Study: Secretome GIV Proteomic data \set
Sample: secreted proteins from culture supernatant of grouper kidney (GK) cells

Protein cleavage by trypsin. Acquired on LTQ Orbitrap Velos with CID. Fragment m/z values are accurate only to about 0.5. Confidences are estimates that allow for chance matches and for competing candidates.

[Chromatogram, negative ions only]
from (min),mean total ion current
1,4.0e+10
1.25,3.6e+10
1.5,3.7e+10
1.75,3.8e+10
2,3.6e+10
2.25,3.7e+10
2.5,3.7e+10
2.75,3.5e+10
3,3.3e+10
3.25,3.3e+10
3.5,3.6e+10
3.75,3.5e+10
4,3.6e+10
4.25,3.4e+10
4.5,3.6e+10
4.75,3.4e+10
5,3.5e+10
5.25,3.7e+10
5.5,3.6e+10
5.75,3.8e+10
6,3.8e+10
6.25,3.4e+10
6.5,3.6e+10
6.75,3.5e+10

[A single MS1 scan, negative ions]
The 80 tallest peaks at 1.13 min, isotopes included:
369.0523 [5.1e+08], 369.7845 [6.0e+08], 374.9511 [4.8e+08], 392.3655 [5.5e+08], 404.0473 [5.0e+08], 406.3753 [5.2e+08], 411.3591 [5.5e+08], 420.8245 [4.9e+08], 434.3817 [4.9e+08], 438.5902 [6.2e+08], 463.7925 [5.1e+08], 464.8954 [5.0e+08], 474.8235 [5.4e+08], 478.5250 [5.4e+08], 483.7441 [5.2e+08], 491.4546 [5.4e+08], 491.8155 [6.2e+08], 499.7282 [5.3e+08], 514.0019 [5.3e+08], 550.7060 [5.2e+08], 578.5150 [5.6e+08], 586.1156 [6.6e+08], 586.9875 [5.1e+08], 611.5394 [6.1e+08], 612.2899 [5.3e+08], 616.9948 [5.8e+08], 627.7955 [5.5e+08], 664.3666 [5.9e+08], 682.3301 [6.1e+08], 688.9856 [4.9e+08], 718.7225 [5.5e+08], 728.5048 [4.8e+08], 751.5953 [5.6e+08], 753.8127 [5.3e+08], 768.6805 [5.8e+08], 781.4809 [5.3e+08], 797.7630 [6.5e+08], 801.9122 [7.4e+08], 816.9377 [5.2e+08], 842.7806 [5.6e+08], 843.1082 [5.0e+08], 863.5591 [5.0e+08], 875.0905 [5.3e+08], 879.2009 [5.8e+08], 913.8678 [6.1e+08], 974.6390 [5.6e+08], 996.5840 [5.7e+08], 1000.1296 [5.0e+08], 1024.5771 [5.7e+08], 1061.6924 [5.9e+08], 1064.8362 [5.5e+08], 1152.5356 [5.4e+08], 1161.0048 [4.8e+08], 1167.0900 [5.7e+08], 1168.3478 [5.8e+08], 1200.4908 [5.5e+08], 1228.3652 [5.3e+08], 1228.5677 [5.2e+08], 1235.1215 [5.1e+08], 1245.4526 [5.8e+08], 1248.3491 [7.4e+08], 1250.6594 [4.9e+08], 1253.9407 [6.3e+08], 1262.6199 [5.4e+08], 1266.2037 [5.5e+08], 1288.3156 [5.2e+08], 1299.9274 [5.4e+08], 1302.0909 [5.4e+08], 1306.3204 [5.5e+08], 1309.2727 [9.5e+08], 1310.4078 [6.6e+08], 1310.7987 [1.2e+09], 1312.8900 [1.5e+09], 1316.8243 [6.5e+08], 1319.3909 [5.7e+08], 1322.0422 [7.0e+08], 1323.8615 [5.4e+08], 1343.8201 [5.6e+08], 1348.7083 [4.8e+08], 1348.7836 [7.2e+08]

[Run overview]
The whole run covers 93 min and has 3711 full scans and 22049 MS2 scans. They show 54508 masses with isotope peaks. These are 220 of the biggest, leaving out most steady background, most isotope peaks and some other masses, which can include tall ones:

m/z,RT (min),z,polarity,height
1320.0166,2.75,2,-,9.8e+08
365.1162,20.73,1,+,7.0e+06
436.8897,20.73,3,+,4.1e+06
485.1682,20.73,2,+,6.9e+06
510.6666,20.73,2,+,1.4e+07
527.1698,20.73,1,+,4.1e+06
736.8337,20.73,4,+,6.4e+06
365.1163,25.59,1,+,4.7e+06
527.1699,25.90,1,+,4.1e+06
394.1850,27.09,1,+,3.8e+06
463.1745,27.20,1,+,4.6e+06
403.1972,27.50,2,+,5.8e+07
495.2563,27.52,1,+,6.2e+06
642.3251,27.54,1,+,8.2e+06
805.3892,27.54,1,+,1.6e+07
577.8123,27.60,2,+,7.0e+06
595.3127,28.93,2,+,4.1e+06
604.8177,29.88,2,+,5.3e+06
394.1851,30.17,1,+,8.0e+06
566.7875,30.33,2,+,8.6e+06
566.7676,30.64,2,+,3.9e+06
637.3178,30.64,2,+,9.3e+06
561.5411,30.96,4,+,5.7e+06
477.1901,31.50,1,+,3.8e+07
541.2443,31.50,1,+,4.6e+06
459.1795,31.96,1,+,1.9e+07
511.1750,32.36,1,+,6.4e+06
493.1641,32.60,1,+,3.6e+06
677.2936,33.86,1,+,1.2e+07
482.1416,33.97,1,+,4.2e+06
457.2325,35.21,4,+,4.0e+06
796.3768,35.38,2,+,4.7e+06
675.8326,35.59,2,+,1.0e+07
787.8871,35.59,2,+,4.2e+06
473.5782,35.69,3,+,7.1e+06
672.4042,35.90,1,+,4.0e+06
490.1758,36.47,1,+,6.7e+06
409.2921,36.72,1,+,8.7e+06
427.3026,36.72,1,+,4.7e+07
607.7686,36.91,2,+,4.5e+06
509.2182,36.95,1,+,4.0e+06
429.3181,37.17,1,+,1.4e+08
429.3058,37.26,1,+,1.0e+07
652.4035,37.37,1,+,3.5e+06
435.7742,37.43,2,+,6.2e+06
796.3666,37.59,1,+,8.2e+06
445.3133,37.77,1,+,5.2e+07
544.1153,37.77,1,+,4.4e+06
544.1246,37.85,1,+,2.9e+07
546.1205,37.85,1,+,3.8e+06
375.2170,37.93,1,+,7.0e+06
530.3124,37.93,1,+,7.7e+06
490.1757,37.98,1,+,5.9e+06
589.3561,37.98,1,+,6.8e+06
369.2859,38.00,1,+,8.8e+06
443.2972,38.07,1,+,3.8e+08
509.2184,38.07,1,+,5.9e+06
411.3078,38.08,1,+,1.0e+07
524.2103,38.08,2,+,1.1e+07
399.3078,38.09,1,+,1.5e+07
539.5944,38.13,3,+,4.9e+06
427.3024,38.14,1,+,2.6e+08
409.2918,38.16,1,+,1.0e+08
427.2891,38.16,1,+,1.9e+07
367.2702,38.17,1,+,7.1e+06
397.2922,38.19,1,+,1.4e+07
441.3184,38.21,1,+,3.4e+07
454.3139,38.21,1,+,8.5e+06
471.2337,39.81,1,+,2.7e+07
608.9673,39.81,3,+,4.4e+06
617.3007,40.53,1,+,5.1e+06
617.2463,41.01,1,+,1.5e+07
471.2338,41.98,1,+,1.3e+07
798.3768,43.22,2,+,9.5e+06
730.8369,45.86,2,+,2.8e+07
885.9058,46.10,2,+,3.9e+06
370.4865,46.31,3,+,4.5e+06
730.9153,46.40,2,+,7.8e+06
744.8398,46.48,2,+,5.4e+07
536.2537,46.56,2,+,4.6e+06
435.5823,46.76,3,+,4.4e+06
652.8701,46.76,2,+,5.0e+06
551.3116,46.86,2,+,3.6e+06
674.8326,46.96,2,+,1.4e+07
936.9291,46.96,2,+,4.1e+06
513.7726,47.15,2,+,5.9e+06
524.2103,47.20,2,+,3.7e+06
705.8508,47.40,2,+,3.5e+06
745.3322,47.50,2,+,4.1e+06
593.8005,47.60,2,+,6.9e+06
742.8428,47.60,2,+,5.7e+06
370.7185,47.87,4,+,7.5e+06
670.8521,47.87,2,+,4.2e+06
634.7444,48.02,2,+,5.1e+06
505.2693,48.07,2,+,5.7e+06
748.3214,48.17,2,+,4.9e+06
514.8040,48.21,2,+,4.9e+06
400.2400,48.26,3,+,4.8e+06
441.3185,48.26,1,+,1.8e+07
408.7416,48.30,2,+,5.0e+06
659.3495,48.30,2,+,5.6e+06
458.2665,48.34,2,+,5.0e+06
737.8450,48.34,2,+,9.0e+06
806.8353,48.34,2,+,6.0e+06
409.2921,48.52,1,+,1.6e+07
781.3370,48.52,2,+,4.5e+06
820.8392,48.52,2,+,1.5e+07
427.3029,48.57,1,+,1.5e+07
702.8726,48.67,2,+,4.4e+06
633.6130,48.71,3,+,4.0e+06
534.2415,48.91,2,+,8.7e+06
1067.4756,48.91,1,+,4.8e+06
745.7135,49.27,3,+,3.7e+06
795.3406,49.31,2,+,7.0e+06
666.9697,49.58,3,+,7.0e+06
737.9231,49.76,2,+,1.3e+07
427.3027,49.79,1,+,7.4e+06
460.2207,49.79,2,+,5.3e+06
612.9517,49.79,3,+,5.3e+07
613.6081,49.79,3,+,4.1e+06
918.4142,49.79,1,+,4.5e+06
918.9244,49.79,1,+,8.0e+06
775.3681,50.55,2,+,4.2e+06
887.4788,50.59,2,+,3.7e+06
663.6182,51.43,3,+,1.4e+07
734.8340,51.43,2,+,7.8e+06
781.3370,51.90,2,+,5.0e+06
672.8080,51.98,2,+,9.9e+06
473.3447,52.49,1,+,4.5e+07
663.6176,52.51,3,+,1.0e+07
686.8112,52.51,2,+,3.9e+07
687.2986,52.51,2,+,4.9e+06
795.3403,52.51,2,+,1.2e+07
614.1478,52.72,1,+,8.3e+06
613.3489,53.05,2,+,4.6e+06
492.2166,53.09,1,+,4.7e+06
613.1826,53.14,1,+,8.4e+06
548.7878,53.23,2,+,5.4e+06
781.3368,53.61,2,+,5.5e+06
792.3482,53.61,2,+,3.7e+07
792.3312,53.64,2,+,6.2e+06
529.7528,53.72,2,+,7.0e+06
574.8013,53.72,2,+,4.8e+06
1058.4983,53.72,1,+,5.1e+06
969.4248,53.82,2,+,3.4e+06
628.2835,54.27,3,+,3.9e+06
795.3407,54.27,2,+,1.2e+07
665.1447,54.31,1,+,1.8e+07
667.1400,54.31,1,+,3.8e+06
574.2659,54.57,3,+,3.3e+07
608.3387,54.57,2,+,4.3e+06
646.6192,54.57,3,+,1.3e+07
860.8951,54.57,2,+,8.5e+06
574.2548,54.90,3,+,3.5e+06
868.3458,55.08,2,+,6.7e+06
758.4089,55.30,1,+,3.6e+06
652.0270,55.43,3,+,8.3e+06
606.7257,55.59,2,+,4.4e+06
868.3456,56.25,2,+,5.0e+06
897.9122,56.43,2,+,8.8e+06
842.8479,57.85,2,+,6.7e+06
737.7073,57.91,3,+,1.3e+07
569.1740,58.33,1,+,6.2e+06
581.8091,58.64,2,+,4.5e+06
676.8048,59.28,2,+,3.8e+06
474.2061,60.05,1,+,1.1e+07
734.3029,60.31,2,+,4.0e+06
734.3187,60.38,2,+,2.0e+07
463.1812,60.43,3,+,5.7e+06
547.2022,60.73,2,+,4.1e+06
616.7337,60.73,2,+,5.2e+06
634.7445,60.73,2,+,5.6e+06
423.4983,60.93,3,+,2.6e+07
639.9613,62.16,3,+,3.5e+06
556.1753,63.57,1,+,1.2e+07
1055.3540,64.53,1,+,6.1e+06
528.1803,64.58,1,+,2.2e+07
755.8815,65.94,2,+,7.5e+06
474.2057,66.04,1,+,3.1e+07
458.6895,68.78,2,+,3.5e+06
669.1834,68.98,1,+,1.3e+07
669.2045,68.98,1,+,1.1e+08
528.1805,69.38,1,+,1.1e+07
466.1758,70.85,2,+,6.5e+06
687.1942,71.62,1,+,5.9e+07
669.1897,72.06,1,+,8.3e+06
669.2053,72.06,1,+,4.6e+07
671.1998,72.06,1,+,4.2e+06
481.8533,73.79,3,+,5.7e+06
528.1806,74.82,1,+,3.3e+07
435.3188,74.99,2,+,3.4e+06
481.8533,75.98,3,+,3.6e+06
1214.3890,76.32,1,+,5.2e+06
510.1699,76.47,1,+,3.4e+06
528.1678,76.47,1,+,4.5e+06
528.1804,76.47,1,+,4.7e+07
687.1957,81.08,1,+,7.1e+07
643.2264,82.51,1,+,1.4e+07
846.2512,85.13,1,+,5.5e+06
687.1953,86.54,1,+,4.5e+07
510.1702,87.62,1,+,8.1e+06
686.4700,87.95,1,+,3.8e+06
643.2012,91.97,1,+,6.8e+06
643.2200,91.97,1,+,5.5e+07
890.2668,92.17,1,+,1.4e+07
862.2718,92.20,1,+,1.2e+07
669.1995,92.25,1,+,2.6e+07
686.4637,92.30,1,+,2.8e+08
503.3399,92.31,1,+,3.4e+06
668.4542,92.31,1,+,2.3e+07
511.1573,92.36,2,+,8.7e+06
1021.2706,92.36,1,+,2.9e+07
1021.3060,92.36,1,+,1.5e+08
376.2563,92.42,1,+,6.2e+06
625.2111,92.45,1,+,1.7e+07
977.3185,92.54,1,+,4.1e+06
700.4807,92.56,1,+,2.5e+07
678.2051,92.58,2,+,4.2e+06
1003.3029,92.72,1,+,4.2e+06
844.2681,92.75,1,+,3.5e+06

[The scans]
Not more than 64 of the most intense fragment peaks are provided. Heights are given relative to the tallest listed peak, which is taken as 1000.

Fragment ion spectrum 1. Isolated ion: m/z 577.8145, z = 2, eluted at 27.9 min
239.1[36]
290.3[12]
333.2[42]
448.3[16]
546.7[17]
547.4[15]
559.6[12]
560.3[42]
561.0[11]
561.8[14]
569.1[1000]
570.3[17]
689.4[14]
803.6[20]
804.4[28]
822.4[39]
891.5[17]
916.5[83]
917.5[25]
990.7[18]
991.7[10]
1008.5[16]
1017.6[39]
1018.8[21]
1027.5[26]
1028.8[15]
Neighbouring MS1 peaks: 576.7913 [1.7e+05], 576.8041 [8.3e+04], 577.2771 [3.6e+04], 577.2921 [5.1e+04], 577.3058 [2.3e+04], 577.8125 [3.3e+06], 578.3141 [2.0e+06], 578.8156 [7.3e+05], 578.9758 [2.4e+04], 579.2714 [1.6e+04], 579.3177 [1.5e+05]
Possible peptides:
* HTLNQIDSVK | 99%
Explained peaks:
239.1[36] [b2]
290.3[12] [none]
333.2[42] [y3]
448.3[16] [none]
546.7[17] [none]
547.4[15] [none]
559.6[12] [none]
560.3[42] [none]
561.0[11] [none]
561.8[14] [none]
569.1[1000] [p-18(2+)]
570.3[17] [none]
689.4[14] [none]
803.6[20] [y7]
804.4[28] [b7-18]
822.4[39] [b7]
891.5[17] [b8-18]
916.5[83] [y8]
917.5[25] [y8+i]
990.7[18] [none]
991.7[10] [none]
1008.5[16] [b9]
1017.6[39] [y9]
1018.8[21] [none]
1027.5[26] [none]
1028.8[15] [none]

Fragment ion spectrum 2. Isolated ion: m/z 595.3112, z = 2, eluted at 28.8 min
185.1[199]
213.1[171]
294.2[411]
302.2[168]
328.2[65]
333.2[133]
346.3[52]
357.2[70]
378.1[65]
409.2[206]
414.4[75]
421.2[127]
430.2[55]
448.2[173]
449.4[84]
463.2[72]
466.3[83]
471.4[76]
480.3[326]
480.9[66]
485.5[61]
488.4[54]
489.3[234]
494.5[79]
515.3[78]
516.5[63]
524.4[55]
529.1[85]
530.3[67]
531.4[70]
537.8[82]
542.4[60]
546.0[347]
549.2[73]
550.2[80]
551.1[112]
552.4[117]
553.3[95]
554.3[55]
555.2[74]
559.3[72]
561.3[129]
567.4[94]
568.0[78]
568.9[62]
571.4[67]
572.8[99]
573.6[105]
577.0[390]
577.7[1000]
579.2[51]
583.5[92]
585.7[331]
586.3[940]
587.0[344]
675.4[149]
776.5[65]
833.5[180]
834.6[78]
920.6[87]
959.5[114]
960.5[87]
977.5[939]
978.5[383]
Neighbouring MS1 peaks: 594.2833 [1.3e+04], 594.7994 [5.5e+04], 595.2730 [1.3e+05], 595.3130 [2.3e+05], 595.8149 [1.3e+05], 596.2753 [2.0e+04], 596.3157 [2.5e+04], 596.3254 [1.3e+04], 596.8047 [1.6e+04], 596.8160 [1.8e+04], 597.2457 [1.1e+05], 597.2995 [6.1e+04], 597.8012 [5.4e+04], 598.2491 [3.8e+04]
Possible peptides:
* VIGSGTNLDSAR | 99%
Explained peaks:
185.1[199] [a2]
213.1[171] [b2]
294.2[411] [none]
302.2[168] [none]
328.2[65] [none]
333.2[133] [y3]
346.3[52] [none]
357.2[70] [b4]
378.1[65] [none]
409.2[206] [none]
414.4[75] [b5]
421.2[127] [none]
430.2[55] [y4-18]
448.2[173] [y4]
449.4[84] [none]
463.2[72] [none]
466.3[83] [none]
471.4[76] [none]
480.3[326] [none]
480.9[66] [none]
485.5[61] [none]
488.4[54] [none]
489.3[234] [y10(2+)]
494.5[79] [none]
515.3[78] [b6]
516.5[63] [none]
524.4[55] [none]
529.1[85] [none]
530.3[67] [none]
531.4[70] [none]
537.8[82] [none]
542.4[60] [none]
546.0[347] [y11(2+)]
549.2[73] [none]
550.2[80] [none]
551.1[112] [none]
552.4[117] [none]
553.3[95] [none]
554.3[55] [none]
555.2[74] [none]
559.3[72] [none]
561.3[129] [y5]
567.4[94] [none]
568.0[78] [none]
568.9[62] [none]
571.4[67] [none]
572.8[99] [none]
573.6[105] [none]
577.0[390] [none]
577.7[1000] [none]
579.2[51] [none]
583.5[92] [none]
585.7[331] [none]
586.3[940] [p-18(2+)]
587.0[344] [none]
675.4[149] [y6]
776.5[65] [y7]
833.5[180] [y8]
834.6[78] [y8+i]
920.6[87] [none]
959.5[114] [y10-18]
960.5[87] [none]
977.5[939] [y10]
978.5[383] [y10+i]

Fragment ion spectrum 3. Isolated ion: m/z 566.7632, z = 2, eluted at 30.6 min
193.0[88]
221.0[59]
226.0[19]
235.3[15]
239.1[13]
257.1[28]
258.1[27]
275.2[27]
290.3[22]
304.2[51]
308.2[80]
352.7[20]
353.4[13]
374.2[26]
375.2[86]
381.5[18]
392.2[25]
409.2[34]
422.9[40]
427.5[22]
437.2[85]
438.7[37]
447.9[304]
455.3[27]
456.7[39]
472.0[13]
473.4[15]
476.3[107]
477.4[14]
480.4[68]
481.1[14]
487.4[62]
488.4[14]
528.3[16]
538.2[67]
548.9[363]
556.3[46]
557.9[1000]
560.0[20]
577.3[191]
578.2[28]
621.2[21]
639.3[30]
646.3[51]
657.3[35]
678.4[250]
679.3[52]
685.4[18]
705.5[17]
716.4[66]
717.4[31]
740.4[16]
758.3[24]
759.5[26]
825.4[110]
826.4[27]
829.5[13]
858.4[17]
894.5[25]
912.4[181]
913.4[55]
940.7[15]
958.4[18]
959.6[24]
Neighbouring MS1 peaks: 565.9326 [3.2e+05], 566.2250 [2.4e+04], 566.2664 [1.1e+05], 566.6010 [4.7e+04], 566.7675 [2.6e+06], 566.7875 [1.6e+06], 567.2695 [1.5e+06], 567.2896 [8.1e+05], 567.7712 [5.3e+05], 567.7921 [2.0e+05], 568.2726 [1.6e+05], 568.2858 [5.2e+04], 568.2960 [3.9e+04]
Possible peptides:
* GYSFTTTAER | 90%
Explained peaks:
193.0[88] [a2]
221.0[59] [b2]
226.0[19] [none]
235.3[15] [none]
239.1[13] [none]
257.1[28] [none]
258.1[27] [none]
275.2[27] [none]
290.3[22] [b3-18]
304.2[51] [y2]
308.2[80] [b3]
352.7[20] [none]
353.4[13] [none]
374.2[26] [none]
375.2[86] [y3]
381.5[18] [none]
392.2[25] [none]
409.2[34] [none]
422.9[40] [none]
427.5[22] [none]
437.2[85] [b4-18]
438.7[37] [none]
447.9[304] [y8-18(2+)]
455.3[27] [b4]
456.7[39] [y8(2+)]
472.0[13] [none]
473.4[15] [none]
476.3[107] [y4]
477.4[14] [y4+i]
480.4[68] [none]
481.1[14] [none]
487.4[62] [none]
488.4[14] [none]
528.3[16] [none]
538.2[67] [b5-18]
548.9[363] [none]
556.3[46] [b5]
557.9[1000] [p-18(2+)]
560.0[20] [none]
577.3[191] [y5]
578.2[28] [y5+i]
621.2[21] [none]
639.3[30] [b6-18]
646.3[51] [none]
657.3[35] [b6]
678.4[250] [y6]
679.3[52] [y6+i]
685.4[18] [none]
705.5[17] [none]
716.4[66] [none]
717.4[31] [none]
740.4[16] [none]
758.3[24] [b7]
759.5[26] [none]
825.4[110] [y7]
826.4[27] [y7+i]
829.5[13] [none]
858.4[17] [none]
894.5[25] [y8-18]
912.4[181] [y8]
913.4[55] [y8+i]
940.7[15] [none]
958.4[18] [b9]
959.6[24] [none]

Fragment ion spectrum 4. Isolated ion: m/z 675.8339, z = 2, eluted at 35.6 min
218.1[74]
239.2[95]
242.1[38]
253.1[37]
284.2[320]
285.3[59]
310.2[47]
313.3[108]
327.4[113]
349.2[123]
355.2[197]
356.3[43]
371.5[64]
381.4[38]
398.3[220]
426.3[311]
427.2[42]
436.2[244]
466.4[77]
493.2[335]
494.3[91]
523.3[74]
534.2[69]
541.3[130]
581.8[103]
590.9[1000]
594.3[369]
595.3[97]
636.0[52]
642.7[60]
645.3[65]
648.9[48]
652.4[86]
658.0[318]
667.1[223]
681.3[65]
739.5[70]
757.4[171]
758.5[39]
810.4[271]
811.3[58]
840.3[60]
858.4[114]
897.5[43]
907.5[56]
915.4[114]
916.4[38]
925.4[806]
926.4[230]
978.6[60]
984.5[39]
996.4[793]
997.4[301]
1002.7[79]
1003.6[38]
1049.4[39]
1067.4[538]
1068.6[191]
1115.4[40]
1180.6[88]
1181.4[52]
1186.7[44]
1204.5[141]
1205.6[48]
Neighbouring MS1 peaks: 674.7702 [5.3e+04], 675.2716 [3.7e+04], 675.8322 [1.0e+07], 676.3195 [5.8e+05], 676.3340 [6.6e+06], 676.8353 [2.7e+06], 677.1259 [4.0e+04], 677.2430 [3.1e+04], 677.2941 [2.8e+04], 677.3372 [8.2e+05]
Possible peptides:
* GILAADESTGSMAK | 99%
Explained peaks:
218.1[74] [y2]
239.2[95] [none]
242.1[38] [none]
253.1[37] [none]
284.2[320] [b3]
285.3[59] [none]
310.2[47] [none]
313.3[108] [none]
327.4[113] [a4]
349.2[123] [y3]
355.2[197] [b4]
356.3[43] [b4+i]
371.5[64] [none]
381.4[38] [none]
398.3[220] [a5]
426.3[311] [b5]
427.2[42] [b5+i]
436.2[244] [y4]
466.4[77] [none]
493.2[335] [y5]
494.3[91] [y5+i]
523.3[74] [b6-18]
534.2[69] [y11(2+)]
541.3[130] [b6]
581.8[103] [y12-18(2+)]
590.9[1000] [y12(2+)]
594.3[369] [y6]
595.3[97] [y6+i]
636.0[52] [none]
642.7[60] [none]
645.3[65] [none]
648.9[48] [none]
652.4[86] [b7-18]
658.0[318] [none]
667.1[223] [p-18(2+)]
681.3[65] [y7]
739.5[70] [none]
757.4[171] [b8]
758.5[39] [b8+i]
810.4[271] [y8]
811.3[58] [y8+i]
840.3[60] [none]
858.4[114] [b9]
897.5[43] [b10-18]
907.5[56] [y9-18]
915.4[114] [b10]
916.4[38] [b10+i]
925.4[806] [y9]
926.4[230] [y9+i]
978.6[60] [y10-18]
984.5[39] [b11-18]
996.4[793] [y10]
997.4[301] [y10+i]
1002.7[79] [none]
1003.6[38] [none]
1049.4[39] [y11-18]
1067.4[538] [y11]
1068.6[191] [y11+i]
1115.4[40] [none]
1180.6[88] [y12]
1181.4[52] [y12+i]
1186.7[44] [b13-18]
1204.5[141] [b13]
1205.6[48] [b13+i]

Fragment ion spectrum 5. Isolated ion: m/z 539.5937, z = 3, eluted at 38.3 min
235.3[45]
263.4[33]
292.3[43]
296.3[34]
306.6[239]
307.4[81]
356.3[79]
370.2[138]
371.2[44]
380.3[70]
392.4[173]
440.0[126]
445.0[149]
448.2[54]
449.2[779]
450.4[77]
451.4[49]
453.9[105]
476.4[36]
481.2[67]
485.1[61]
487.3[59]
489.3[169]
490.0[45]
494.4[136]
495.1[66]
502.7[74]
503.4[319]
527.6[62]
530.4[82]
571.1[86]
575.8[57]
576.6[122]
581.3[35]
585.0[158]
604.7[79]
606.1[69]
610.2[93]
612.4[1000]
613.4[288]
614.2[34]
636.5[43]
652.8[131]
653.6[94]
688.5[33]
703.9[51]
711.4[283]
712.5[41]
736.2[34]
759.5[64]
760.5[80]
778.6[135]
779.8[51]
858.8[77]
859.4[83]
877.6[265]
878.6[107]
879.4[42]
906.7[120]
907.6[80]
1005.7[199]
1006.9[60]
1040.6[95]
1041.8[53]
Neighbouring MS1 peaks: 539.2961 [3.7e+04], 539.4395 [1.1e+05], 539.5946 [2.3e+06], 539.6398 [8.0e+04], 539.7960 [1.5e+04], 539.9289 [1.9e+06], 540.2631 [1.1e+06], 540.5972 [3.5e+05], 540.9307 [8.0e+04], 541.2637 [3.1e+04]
Possible peptides:
* KAGLC(cam)QTFVYGGC(cam)R | 99%
Explained peaks:
235.3[45] [none]
263.4[33] [none]
292.3[43] [none]
296.3[34] [none]
306.6[239] [y5(2+)]
307.4[81] [none]
356.3[79] [none]
370.2[138] [b4]
371.2[44] [b4+i]
380.3[70] [b7(2+)]
392.4[173] [y3]
440.0[126] [none]
445.0[149] [b8-18(2+)]
448.2[54] [none]
449.2[779] [y4]
450.4[77] [y4+i]
451.4[49] [none]
453.9[105] [b8(2+)]
476.4[36] [none]
481.2[67] [none]
485.1[61] [none]
487.3[59] [none]
489.3[169] [none]
490.0[45] [none]
494.4[136] [b9-18(2+)]
495.1[66] [none]
502.7[74] [none]
503.4[319] [b9(2+)]
527.6[62] [none]
530.4[82] [b5]
571.1[86] [none]
575.8[57] [none]
576.6[122] [none]
581.3[35] [none]
585.0[158] [b10(2+)]
604.7[79] [none]
606.1[69] [none]
610.2[93] [none]
612.4[1000] [y5]
613.4[288] [none]
614.2[34] [none]
636.5[43] [none]
652.8[131] [none]
653.6[94] [none]
688.5[33] [none]
703.9[51] [none]
711.4[283] [y6]
712.5[41] [y6+i]
736.2[34] [none]
759.5[64] [b7]
760.5[80] [none]
778.6[135] [none]
779.8[51] [none]
858.8[77] [none]
859.4[83] [none]
877.6[265] [none]
878.6[107] [none]
879.4[42] [none]
906.7[120] [b8]
907.6[80] [b8+i]
1005.7[199] [b9]
1006.9[60] [b9+i]
1040.6[95] [none]
1041.8[53] [none]

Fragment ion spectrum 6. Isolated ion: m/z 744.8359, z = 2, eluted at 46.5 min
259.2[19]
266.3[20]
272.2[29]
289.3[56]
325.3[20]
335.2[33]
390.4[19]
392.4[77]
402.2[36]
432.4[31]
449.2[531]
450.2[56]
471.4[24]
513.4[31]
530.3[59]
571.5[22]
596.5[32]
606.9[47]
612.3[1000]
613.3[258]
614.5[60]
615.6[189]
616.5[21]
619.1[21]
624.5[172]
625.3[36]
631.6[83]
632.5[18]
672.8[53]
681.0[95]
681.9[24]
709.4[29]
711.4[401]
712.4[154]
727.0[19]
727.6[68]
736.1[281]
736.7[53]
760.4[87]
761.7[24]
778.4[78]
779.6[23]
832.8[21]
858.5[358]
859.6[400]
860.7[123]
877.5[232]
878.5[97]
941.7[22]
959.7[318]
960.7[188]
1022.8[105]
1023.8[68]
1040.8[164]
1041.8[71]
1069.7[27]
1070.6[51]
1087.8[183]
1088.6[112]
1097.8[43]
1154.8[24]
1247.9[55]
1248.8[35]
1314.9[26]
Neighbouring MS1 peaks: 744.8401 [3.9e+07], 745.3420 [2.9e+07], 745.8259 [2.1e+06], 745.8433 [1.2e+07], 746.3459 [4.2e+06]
Against scan 5, this peptide measures about 128.10 Da lighter. Recurring here: scan 5's y3, y4, y5 and y6. Shifted by that mass: that scan's b5 to 402.2 (b4 here), b7 to 631.6 (b6 here), b8 to 778.4 (b7 here), b9 to 877.5 (b8 here).
Possible peptides:
* AGLC(cam)QTFVYGGC(cam)R | 90%
Explained peaks:
259.2[19] [none]
266.3[20] [none]
272.2[29] [none]
289.3[56] [none]
325.3[20] [none]
335.2[33] [y2]
390.4[19] [none]
392.4[77] [y3]
402.2[36] [b4]
432.4[31] [y4-17]
449.2[531] [y4]
450.2[56] [y4+i]
471.4[24] [none]
513.4[31] [b5-17]
530.3[59] [b5]
571.5[22] [none]
596.5[32] [none]
606.9[47] [none]
612.3[1000] [y5]
613.3[258] [none]
614.5[60] [none]
615.6[189] [y10-18(2+)]
616.5[21] [none]
619.1[21] [none]
624.5[172] [y10(2+)]
625.3[36] [none]
631.6[83] [b6]
632.5[18] [b6+i]
672.8[53] [none]
681.0[95] [y11(2+)]
681.9[24] [none]
709.4[29] [y12(2+)]
711.4[401] [y6]
712.4[154] [y6+i]
727.0[19] [none]
727.6[68] [none]
736.1[281] [p-18(2+)]
736.7[53] [none]
760.4[87] [b7-18]
761.7[24] [none]
778.4[78] [b7]
779.6[23] [none]
832.8[21] [none]
858.5[358] [y7]
859.6[400] [b8-18]
860.7[123] [b8-18+i]
877.5[232] [b8]
878.5[97] [b8+i]
941.7[22] [y8-18]
959.7[318] [y8]
960.7[188] [y8+i]
1022.8[105] [none]
1023.8[68] [none]
1040.8[164] [b9]
1041.8[71] [b9+i]
1069.7[27] [none]
1070.6[51] [y9-17]
1087.8[183] [y9]
1088.6[112] [y9+i]
1097.8[43] [b10]
1154.8[24] [b11]
1247.9[55] [none]
1248.8[35] [none]
1314.9[26] [none]

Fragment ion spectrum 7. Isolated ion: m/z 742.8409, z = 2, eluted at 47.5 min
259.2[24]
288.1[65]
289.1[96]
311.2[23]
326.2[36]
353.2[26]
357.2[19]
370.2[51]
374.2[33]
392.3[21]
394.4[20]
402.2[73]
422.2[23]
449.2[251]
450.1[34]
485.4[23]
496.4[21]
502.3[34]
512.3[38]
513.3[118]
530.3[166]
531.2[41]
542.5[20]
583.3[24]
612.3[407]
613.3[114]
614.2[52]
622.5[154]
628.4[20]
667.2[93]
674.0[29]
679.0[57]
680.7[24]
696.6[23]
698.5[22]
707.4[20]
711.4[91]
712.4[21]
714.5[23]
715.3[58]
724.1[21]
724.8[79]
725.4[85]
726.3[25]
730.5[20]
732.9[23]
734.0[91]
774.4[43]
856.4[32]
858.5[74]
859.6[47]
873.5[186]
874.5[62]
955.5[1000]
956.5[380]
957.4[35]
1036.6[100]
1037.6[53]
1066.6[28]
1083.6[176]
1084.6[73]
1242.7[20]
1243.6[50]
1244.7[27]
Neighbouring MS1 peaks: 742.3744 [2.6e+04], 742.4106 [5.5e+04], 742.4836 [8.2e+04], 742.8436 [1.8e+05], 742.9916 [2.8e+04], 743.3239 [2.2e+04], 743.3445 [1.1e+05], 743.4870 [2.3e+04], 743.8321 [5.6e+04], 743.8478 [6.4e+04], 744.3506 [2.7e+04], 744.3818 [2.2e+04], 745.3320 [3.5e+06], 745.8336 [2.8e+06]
Possible peptides:
* AGLC(cam)QPFVYGGC(cam)R | 99%
Explained peaks:
259.2[24] [none]
288.1[65] [none]
289.1[96] [none]
311.2[23] [none]
326.2[36] [none]
353.2[26] [none]
357.2[19] [none]
370.2[51] [none]
374.2[33] [none]
392.3[21] [y3]
394.4[20] [none]
402.2[73] [b4]
422.2[23] [none]
449.2[251] [y4]
450.1[34] [y4+i]
485.4[23] [none]
496.4[21] [none]
502.3[34] [a5]
512.3[38] [b5-18]
513.3[118] [b5-17]
530.3[166] [b5]
531.2[41] [b5+i]
542.5[20] [none]
583.3[24] [none]
612.3[407] [y5]
613.3[114] [y5+i]
614.2[52] [none]
622.5[154] [y10(2+)]
628.4[20] [none]
667.2[93] [none]
674.0[29] [none]
679.0[57] [y11(2+)]
680.7[24] [none]
696.6[23] [none]
698.5[22] [none]
707.4[20] [none]
711.4[91] [y6]
712.4[21] [y6+i]
714.5[23] [none]
715.3[58] [none]
724.1[21] [none]
724.8[79] [none]
725.4[85] [none]
726.3[25] [none]
730.5[20] [none]
732.9[23] [none]
734.0[91] [p-18(2+)]
774.4[43] [b7]
856.4[32] [b8-17]
858.5[74] [y7]
859.6[47] [y7+i]
873.5[186] [b8]
874.5[62] [b8+i]
955.5[1000] [y8]
956.5[380] [y8+i]
957.4[35] [none]
1036.6[100] [b9]
1037.6[53] [b9+i]
1066.6[28] [y9-17]
1083.6[176] [y9]
1084.6[73] [y9+i]
1242.7[20] [none]
1243.6[50] [y10]
1244.7[27] [y10+i]

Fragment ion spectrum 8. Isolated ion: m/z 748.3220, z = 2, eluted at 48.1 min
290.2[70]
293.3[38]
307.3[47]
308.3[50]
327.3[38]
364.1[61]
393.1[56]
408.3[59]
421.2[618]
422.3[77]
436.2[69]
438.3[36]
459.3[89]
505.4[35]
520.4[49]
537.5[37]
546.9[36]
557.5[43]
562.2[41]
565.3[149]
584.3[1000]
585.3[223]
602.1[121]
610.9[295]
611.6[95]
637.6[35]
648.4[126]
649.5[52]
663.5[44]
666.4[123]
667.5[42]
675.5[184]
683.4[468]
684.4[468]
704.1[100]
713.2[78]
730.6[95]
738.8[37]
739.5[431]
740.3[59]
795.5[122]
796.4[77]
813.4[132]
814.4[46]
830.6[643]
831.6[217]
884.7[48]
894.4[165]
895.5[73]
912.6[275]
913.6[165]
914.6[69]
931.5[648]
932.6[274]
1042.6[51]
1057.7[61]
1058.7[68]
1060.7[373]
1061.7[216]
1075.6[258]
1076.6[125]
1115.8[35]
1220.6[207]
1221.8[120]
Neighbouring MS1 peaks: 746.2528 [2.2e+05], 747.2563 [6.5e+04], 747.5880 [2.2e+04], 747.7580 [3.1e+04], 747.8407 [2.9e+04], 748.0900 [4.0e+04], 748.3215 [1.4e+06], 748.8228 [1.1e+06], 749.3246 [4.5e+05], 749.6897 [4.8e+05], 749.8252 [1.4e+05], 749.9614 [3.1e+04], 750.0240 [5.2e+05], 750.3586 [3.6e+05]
Possible peptides:
* AGFC(cam)ETFVYGGC(cam)K | 99%
Explained peaks:
290.2[70] [y2-17]
293.3[38] [none]
307.3[47] [y2]
308.3[50] [none]
327.3[38] [none]
364.1[61] [y3]
393.1[56] [none]
408.3[59] [a4]
421.2[618] [y4]
422.3[77] [y4+i]
436.2[69] [b4]
438.3[36] [none]
459.3[89] [none]
505.4[35] [none]
520.4[49] [none]
537.5[37] [none]
546.9[36] [none]
557.5[43] [none]
562.2[41] [none]
565.3[149] [b5]
584.3[1000] [y5]
585.3[223] [y5+i]
602.1[121] [y10-18(2+)]
610.9[295] [y10(2+)]
611.6[95] [none]
637.6[35] [none]
648.4[126] [b6-18]
649.5[52] [b6-18+i]
663.5[44] [none]
666.4[123] [b6]
667.5[42] [b6+i]
675.5[184] [none]
683.4[468] [y6]
684.4[468] [none]
704.1[100] [y12-18(2+)]
713.2[78] [none]
730.6[95] [none]
738.8[37] [none]
739.5[431] [p-18(2+)]
740.3[59] [none]
795.5[122] [b7-18]
796.4[77] [b7-18+i]
813.4[132] [b7]
814.4[46] [b7+i]
830.6[643] [y7]
831.6[217] [y7+i]
884.7[48] [none]
894.4[165] [b8-18]
895.5[73] [b8-18+i]
912.6[275] [b8]
913.6[165] [b8+i]
914.6[69] [none]
931.5[648] [y8]
932.6[274] [y8+i]
1042.6[51] [y9-18]
1057.7[61] [b9-18]
1058.7[68] [none]
1060.7[373] [y9]
1061.7[216] [y9+i]
1075.6[258] [b9]
1076.6[125] [b9+i]
1115.8[35] [none]
1220.6[207] [y10]
1221.8[120] [y10+i]

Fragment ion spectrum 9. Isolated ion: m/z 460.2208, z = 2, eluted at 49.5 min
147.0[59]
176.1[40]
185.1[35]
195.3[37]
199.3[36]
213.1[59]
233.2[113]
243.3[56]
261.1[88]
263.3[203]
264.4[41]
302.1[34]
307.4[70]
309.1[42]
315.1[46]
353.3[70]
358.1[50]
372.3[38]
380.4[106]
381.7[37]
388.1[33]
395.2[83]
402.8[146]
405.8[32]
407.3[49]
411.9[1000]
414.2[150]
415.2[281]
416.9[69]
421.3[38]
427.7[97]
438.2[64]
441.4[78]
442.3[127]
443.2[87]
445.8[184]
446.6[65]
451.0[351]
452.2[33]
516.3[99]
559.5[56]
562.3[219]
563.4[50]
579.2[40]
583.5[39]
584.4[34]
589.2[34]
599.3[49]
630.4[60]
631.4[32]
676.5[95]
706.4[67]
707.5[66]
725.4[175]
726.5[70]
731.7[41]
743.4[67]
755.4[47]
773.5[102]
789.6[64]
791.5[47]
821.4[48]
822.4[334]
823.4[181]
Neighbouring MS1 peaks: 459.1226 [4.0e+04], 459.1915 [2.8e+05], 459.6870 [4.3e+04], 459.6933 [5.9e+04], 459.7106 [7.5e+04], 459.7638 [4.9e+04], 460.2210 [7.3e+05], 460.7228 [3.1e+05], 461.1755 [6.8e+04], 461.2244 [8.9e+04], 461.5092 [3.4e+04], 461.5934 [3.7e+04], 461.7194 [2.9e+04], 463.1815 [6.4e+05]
Possible peptides:
* NKDM(ox)GGGPK | 99%
Explained peaks:
147.0[59] [none]
176.1[40] [none]
185.1[35] [none]
195.3[37] [none]
199.3[36] [none]
213.1[59] [none]
233.2[113] [none]
243.3[56] [b2]
261.1[88] [none]
263.3[203] [none]
264.4[41] [none]
302.1[34] [none]
307.4[70] [none]
309.1[42] [none]
315.1[46] [none]
353.3[70] [none]
358.1[50] [none]
372.3[38] [none]
380.4[106] [none]
381.7[37] [none]
388.1[33] [none]
395.2[83] [none]
402.8[146] [none]
405.8[32] [none]
407.3[49] [none]
411.9[1000] [none]
414.2[150] [none]
415.2[281] [y5]
416.9[69] [none]
421.3[38] [none]
427.7[97] [none]
438.2[64] [none]
441.4[78] [none]
442.3[127] [none]
443.2[87] [none]
445.8[184] [none]
446.6[65] [none]
451.0[351] [p-18(2+)]
452.2[33] [none]
516.3[99] [none]
559.5[56] [none]
562.3[219] [y6 or b5]
563.4[50] [none]
579.2[40] [none]
583.5[39] [none]
584.4[34] [none]
589.2[34] [none]
599.3[49] [none]
630.4[60] [none]
631.4[32] [none]
676.5[95] [b7]
706.4[67] [none]
707.5[66] [none]
725.4[175] [none]
726.5[70] [none]
731.7[41] [none]
743.4[67] [none]
755.4[47] [b8-18]
773.5[102] [b8]
789.6[64] [none]
791.5[47] [none]
821.4[48] [none]
822.4[334] [none]
823.4[181] [none]

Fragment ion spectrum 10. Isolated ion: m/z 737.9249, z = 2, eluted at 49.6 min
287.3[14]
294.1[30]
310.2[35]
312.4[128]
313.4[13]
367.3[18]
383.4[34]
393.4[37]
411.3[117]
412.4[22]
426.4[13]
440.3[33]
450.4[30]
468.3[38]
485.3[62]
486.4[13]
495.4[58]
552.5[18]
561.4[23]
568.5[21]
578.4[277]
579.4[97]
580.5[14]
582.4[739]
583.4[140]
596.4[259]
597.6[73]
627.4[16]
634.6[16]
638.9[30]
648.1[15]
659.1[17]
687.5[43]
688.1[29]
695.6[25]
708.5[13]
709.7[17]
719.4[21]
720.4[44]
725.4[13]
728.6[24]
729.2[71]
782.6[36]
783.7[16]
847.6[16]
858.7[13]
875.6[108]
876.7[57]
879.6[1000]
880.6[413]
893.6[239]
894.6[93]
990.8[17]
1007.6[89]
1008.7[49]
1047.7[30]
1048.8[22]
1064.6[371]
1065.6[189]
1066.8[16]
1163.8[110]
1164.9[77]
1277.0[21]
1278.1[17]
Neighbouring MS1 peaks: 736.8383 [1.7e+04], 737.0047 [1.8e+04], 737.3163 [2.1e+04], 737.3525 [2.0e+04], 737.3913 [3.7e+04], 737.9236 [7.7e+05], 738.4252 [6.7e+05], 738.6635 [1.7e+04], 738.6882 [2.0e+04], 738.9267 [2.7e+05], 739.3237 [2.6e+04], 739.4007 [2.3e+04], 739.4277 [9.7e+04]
Possible peptides:
* TPIVGQPSIPGGPVR | 99%
Explained peaks:
287.3[14] [none]
294.1[30] [b3-18]
310.2[35] [none]
312.4[128] [b3]
313.4[13] [none]
367.3[18] [none]
383.4[34] [a4]
393.4[37] [b4-18]
411.3[117] [b4]
412.4[22] [b4+i]
426.4[13] [none]
440.3[33] [none]
450.4[30] [b5-18]
468.3[38] [none]
485.3[62] [y5]
486.4[13] [y5+i]
495.4[58] [y10-18(2+)]
552.5[18] [none]
561.4[23] [none]
568.5[21] [a6]
578.4[277] [b6-18]
579.4[97] [none]
580.5[14] [none]
582.4[739] [y6]
583.4[140] [y6+i]
596.4[259] [b6]
597.6[73] [b6+i]
627.4[16] [none]
634.6[16] [none]
638.9[30] [y13(2+)]
648.1[15] [none]
659.1[17] [none]
687.5[43] [y14(2+)]
688.1[29] [none]
695.6[25] [y7]
708.5[13] [none]
709.7[17] [none]
719.4[21] [none]
720.4[44] [none]
725.4[13] [none]
728.6[24] [none]
729.2[71] [none]
782.6[36] [y8]
783.7[16] [y8+i]
847.6[16] [none]
858.7[13] [none]
875.6[108] [b9-18]
876.7[57] [b9-18+i]
879.6[1000] [y9]
880.6[413] [y9+i]
893.6[239] [b9]
894.6[93] [b9+i]
990.8[17] [none]
1007.6[89] [y10]
1008.7[49] [y10+i]
1047.7[30] [none]
1048.8[22] [none]
1064.6[371] [y11]
1065.6[189] [y11+i]
1066.8[16] [none]
1163.8[110] [y12]
1164.9[77] [y12+i]
1277.0[21] [none]
1278.1[17] [none]

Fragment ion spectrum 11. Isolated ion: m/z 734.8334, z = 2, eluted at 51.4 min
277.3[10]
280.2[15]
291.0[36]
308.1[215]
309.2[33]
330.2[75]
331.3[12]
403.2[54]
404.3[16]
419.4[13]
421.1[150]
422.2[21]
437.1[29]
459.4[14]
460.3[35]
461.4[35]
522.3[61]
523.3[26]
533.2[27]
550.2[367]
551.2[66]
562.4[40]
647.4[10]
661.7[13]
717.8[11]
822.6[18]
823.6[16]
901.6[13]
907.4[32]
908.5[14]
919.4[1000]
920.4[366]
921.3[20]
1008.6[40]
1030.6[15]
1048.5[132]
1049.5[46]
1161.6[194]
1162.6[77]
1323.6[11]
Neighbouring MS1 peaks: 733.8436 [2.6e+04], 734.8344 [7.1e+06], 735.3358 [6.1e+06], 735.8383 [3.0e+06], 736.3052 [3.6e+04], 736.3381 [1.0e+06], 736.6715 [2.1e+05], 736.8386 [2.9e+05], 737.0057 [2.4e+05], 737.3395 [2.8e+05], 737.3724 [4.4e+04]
Possible peptides:
* FC(cam)LEPPYTGPC(cam)K | 99%
Explained peaks:
277.3[10] [none]
280.2[15] [none]
291.0[36] [none]
308.1[215] [b2]
309.2[33] [none]
330.2[75] [none]
331.3[12] [none]
403.2[54] [b3-18]
404.3[16] [none]
419.4[13] [none]
421.1[150] [b3]
422.2[21] [b3+i]
437.1[29] [none]
459.4[14] [none]
460.3[35] [y8(2+)]
461.4[35] [y4]
522.3[61] [a4]
523.3[26] [none]
533.2[27] [none]
550.2[367] [b4]
551.2[66] [b4+i]
562.4[40] [y5]
647.4[10] [none]
661.7[13] [none]
717.8[11] [none]
822.6[18] [none]
823.6[16] [none]
901.6[13] [none]
907.4[32] [b7]
908.5[14] [b7+i]
919.4[1000] [y8]
920.4[366] [y8+i]
921.3[20] [none]
1008.6[40] [b8]
1030.6[15] [none]
1048.5[132] [y9]
1049.5[46] [y9+i]
1161.6[194] [y10]
1162.6[77] [b10]
1323.6[11] [none]

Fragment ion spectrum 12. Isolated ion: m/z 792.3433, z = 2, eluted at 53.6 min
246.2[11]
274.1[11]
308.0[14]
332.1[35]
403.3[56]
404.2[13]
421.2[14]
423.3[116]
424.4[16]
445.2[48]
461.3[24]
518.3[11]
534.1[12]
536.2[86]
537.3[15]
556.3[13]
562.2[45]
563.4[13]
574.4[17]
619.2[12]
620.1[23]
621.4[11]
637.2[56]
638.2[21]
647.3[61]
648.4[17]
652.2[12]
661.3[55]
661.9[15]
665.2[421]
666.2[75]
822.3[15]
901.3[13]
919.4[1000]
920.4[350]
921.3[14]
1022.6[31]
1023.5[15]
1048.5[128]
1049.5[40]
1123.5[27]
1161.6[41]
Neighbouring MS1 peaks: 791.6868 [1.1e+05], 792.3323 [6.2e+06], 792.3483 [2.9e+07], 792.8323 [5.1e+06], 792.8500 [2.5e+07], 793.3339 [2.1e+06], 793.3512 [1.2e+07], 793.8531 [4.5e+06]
Compared with scan 11, the neutral mass is about 115.02 Da heavier. Recurring here: scan 11's y4, y5, y8, y9 and y10. Shifted by that mass: that scan's b2 to 423.3 (b3 here), b3 to 536.2 (b4 here), b4 to 665.2 (b5 here), b7 to 1022.6 (b8 here), b8 to 1123.5 (b9 here).
Possible peptides:
* DFC(cam)LEPPYTGPC(cam)K | 99%
Explained peaks:
246.2[11] [none]
274.1[11] [none]
308.0[14] [none]
332.1[35] [none]
403.3[56] [none]
404.2[13] [none]
421.2[14] [none]
423.3[116] [b3]
424.4[16] [b3+i]
445.2[48] [none]
461.3[24] [y4]
518.3[11] [none]
534.1[12] [none]
536.2[86] [b4]
537.3[15] [b4+i]
556.3[13] [none]
562.2[45] [y5]
563.4[13] [y5+i]
574.4[17] [none]
619.2[12] [none]
620.1[23] [none]
621.4[11] [none]
637.2[56] [a5]
638.2[21] [none]
647.3[61] [b5-18]
648.4[17] [b5-18+i]
652.2[12] [none]
661.3[55] [y11(2+)]
661.9[15] [none]
665.2[421] [b5]
666.2[75] [b5+i]
822.3[15] [none]
901.3[13] [none]
919.4[1000] [y8]
920.4[350] [y8+i]
921.3[14] [none]
1022.6[31] [b8]
1023.5[15] [b8+i]
1048.5[128] [y9]
1049.5[40] [y9+i]
1123.5[27] [b9]
1161.6[41] [y10]

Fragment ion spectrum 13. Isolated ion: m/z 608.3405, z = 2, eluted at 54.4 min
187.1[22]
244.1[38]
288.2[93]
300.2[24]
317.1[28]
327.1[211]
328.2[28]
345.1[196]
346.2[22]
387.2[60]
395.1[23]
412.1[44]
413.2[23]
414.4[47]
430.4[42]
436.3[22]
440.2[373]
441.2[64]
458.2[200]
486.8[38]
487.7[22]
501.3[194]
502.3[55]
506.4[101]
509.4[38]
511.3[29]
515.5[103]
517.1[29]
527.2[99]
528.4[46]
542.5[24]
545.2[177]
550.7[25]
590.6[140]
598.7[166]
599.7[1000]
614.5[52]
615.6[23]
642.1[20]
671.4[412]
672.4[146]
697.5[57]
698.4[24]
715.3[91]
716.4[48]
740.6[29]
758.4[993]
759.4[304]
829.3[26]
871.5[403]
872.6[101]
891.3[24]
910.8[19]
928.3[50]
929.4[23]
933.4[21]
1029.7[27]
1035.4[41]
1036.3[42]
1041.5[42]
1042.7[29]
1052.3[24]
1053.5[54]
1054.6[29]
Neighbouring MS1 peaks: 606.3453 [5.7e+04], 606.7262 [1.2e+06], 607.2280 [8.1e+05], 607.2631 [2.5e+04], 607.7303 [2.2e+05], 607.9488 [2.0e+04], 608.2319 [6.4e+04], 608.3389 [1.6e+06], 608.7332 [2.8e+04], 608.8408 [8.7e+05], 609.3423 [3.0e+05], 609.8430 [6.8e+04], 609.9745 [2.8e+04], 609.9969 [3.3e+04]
Possible peptides:
* DAGTISGLNVLR | 99%
Explained peaks:
187.1[22] [b2]
244.1[38] [b3]
288.2[93] [y2]
300.2[24] [none]
317.1[28] [a4]
327.1[211] [b4-18]
328.2[28] [none]
345.1[196] [b4]
346.2[22] [none]
387.2[60] [y3]
395.1[23] [none]
412.1[44] [none]
413.2[23] [none]
414.4[47] [none]
430.4[42] [none]
436.3[22] [y8(2+)]
440.2[373] [b5-18]
441.2[64] [none]
458.2[200] [b5]
486.8[38] [y9(2+)]
487.7[22] [none]
501.3[194] [y4]
502.3[55] [y4+i]
506.4[101] [y10-18(2+)]
509.4[38] [none]
511.3[29] [none]
515.5[103] [y10(2+)]
517.1[29] [none]
527.2[99] [b6-18]
528.4[46] [b6-18+i]
542.5[24] [none]
545.2[177] [b6]
550.7[25] [none]
590.6[140] [none]
598.7[166] [none]
599.7[1000] [p-18(2+)]
614.5[52] [none]
615.6[23] [none]
642.1[20] [none]
671.4[412] [y6]
672.4[146] [y6+i]
697.5[57] [none]
698.4[24] [none]
715.3[91] [b8]
716.4[48] [b8+i]
740.6[29] [none]
758.4[993] [y7]
759.4[304] [y7+i]
829.3[26] [b9]
871.5[403] [y8]
872.6[101] [y8+i]
891.3[24] [none]
910.8[19] [none]
928.3[50] [b10]
929.4[23] [b10+i]
933.4[21] [none]
1029.7[27] [none]
1035.4[41] [none]
1036.3[42] [none]
1041.5[42] [b11]
1042.7[29] [none]
1052.3[24] [none]
1053.5[54] [none]
1054.6[29] [none]

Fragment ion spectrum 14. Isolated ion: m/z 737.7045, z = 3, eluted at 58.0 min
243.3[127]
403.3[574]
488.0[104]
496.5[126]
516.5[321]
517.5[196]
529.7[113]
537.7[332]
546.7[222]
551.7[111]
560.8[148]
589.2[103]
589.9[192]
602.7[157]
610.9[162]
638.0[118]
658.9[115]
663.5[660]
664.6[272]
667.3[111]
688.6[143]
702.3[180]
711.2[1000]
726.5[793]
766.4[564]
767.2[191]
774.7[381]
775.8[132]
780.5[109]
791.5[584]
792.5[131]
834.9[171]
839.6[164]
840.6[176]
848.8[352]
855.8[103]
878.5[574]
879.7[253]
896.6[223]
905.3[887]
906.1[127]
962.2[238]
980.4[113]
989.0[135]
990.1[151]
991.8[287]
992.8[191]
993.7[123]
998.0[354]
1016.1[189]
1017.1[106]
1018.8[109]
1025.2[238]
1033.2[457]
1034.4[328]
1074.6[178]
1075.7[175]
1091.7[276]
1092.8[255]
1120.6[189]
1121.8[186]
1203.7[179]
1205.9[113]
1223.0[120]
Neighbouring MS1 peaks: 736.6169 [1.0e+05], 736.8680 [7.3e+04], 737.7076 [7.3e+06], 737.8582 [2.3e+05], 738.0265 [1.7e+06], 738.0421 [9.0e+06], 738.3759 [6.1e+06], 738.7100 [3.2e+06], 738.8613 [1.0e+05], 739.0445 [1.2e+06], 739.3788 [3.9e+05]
Possible peptides:
* LGEHNIDVLEGNEQFINAAK | 99%
Explained peaks:
243.3[127] [none]
403.3[574] [y4]
488.0[104] [none]
496.5[126] [b9(2+)]
516.5[321] [y5]
517.5[196] [none]
529.7[113] [none]
537.7[332] [none]
546.7[222] [y10(2+)]
551.7[111] [none]
560.8[148] [b10(2+)]
589.2[103] [none]
589.9[192] [none]
602.7[157] [none]
610.9[162] [y11(2+)]
638.0[118] [none]
658.9[115] [none]
663.5[660] [y6]
664.6[272] [y6+i]
667.3[111] [y12(2+)]
688.6[143] [none]
702.3[180] [none]
711.2[1000] [b13(2+)]
726.5[793] [none]
766.4[564] [none]
767.2[191] [none]
774.7[381] [y14(2+)]
775.8[132] [none]
780.5[109] [none]
791.5[584] [y7]
792.5[131] [y7+i]
834.9[171] [none]
839.6[164] [b15-18(2+)]
840.6[176] [none]
848.8[352] [b15(2+)]
855.8[103] [none]
878.5[574] [b8]
879.7[253] [b8+i]
896.6[223] [none]
905.3[887] [b16(2+)]
906.1[127] [none]
962.2[238] [b17(2+)]
980.4[113] [none]
989.0[135] [none]
990.1[151] [none]
991.8[287] [b9]
992.8[191] [b9+i]
993.7[123] [none]
998.0[354] [none]
1016.1[189] [none]
1017.1[106] [none]
1018.8[109] [none]
1025.2[238] [none]
1033.2[457] [b19(2+)]
1034.4[328] [none]
1074.6[178] [none]
1075.7[175] [none]
1091.7[276] [y10]
1092.8[255] [none]
1120.6[189] [b10]
1121.8[186] [none]
1203.7[179] [none]
1205.9[113] [none]
1223.0[120] [none]

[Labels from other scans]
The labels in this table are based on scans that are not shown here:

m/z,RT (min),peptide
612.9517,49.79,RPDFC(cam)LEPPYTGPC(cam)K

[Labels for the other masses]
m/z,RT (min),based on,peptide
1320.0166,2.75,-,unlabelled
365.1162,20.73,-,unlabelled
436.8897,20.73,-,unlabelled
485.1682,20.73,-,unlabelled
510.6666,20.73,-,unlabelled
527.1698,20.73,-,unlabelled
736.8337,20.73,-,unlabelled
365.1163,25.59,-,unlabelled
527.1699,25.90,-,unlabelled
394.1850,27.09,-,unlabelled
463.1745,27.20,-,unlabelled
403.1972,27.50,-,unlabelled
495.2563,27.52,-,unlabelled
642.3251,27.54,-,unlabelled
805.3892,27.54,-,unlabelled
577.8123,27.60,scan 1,HTLNQIDSVK
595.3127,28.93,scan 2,VIGSGTNLDSAR
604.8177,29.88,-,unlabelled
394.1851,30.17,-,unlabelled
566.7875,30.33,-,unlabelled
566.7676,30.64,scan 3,GYSFTTTAER
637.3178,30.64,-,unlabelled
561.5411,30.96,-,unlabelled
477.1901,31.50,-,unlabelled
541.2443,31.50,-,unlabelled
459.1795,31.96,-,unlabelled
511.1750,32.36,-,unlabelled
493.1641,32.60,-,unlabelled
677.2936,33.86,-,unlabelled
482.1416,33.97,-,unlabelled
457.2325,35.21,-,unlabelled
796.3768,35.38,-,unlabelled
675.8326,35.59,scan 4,GILAADESTGSMAK
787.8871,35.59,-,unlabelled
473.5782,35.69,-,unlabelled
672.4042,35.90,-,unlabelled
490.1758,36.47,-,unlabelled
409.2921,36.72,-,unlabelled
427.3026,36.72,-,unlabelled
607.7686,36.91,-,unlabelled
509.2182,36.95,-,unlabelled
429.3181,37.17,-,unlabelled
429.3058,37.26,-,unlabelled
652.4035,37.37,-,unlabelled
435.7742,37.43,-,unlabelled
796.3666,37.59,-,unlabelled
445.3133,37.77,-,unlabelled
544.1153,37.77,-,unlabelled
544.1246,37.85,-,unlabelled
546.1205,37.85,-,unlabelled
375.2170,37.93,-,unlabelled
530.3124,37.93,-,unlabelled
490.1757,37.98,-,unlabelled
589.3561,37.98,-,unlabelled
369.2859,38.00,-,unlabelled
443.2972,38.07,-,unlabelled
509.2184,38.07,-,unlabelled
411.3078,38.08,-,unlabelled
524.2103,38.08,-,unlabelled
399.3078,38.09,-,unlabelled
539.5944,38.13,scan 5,KAGLC(cam)QTFVYGGC(cam)R
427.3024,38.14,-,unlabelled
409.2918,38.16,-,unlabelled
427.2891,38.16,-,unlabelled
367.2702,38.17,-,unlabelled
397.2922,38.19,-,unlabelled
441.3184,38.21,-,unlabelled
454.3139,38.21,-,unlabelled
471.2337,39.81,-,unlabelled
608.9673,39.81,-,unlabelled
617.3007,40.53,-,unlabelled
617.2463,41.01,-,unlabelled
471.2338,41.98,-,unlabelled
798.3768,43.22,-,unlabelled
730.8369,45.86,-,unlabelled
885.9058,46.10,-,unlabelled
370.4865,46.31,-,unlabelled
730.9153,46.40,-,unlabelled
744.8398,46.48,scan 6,AGLC(cam)QTFVYGGC(cam)R
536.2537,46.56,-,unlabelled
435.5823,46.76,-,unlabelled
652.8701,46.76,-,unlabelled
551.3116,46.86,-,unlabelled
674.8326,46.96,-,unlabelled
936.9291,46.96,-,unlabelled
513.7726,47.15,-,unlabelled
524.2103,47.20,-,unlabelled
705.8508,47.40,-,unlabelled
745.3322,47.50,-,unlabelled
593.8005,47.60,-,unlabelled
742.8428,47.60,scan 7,AGLC(cam)QPFVYGGC(cam)R
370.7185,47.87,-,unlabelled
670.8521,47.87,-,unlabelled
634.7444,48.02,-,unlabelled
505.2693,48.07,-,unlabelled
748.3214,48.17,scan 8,AGFC(cam)ETFVYGGC(cam)K
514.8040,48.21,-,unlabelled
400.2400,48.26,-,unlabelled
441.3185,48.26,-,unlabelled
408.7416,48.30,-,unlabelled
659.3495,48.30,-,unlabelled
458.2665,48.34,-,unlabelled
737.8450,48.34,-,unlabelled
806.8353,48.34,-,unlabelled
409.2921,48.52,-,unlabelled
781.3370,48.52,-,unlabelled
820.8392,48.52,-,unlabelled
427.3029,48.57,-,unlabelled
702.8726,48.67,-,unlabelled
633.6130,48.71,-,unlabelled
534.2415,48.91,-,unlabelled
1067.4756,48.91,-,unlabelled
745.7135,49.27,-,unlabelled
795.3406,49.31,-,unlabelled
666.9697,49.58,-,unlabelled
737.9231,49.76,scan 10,TPIVGQPSIPGGPVR
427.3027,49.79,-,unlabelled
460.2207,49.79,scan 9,NKDM(ox)GGGPK
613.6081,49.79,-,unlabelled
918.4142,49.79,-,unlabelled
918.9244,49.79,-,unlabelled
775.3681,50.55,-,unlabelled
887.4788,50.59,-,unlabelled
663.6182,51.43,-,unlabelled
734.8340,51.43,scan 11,FC(cam)LEPPYTGPC(cam)K
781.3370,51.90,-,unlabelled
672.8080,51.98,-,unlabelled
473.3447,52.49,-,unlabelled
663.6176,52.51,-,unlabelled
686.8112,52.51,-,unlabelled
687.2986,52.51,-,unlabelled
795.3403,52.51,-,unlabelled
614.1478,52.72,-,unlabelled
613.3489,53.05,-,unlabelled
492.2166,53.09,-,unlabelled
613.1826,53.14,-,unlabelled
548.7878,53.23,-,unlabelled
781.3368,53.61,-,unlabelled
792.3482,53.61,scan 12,DFC(cam)LEPPYTGPC(cam)K
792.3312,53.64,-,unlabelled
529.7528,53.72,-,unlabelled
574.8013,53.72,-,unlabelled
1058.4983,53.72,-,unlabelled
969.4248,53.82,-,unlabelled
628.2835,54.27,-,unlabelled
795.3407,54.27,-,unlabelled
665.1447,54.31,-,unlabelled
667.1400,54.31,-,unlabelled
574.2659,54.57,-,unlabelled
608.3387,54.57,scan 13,DAGTISGLNVLR
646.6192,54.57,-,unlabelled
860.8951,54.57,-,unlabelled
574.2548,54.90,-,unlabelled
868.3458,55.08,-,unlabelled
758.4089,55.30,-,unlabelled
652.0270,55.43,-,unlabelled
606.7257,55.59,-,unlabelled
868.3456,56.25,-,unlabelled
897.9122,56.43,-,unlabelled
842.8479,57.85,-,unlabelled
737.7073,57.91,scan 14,LGEHNIDVLEGNEQFINAAK
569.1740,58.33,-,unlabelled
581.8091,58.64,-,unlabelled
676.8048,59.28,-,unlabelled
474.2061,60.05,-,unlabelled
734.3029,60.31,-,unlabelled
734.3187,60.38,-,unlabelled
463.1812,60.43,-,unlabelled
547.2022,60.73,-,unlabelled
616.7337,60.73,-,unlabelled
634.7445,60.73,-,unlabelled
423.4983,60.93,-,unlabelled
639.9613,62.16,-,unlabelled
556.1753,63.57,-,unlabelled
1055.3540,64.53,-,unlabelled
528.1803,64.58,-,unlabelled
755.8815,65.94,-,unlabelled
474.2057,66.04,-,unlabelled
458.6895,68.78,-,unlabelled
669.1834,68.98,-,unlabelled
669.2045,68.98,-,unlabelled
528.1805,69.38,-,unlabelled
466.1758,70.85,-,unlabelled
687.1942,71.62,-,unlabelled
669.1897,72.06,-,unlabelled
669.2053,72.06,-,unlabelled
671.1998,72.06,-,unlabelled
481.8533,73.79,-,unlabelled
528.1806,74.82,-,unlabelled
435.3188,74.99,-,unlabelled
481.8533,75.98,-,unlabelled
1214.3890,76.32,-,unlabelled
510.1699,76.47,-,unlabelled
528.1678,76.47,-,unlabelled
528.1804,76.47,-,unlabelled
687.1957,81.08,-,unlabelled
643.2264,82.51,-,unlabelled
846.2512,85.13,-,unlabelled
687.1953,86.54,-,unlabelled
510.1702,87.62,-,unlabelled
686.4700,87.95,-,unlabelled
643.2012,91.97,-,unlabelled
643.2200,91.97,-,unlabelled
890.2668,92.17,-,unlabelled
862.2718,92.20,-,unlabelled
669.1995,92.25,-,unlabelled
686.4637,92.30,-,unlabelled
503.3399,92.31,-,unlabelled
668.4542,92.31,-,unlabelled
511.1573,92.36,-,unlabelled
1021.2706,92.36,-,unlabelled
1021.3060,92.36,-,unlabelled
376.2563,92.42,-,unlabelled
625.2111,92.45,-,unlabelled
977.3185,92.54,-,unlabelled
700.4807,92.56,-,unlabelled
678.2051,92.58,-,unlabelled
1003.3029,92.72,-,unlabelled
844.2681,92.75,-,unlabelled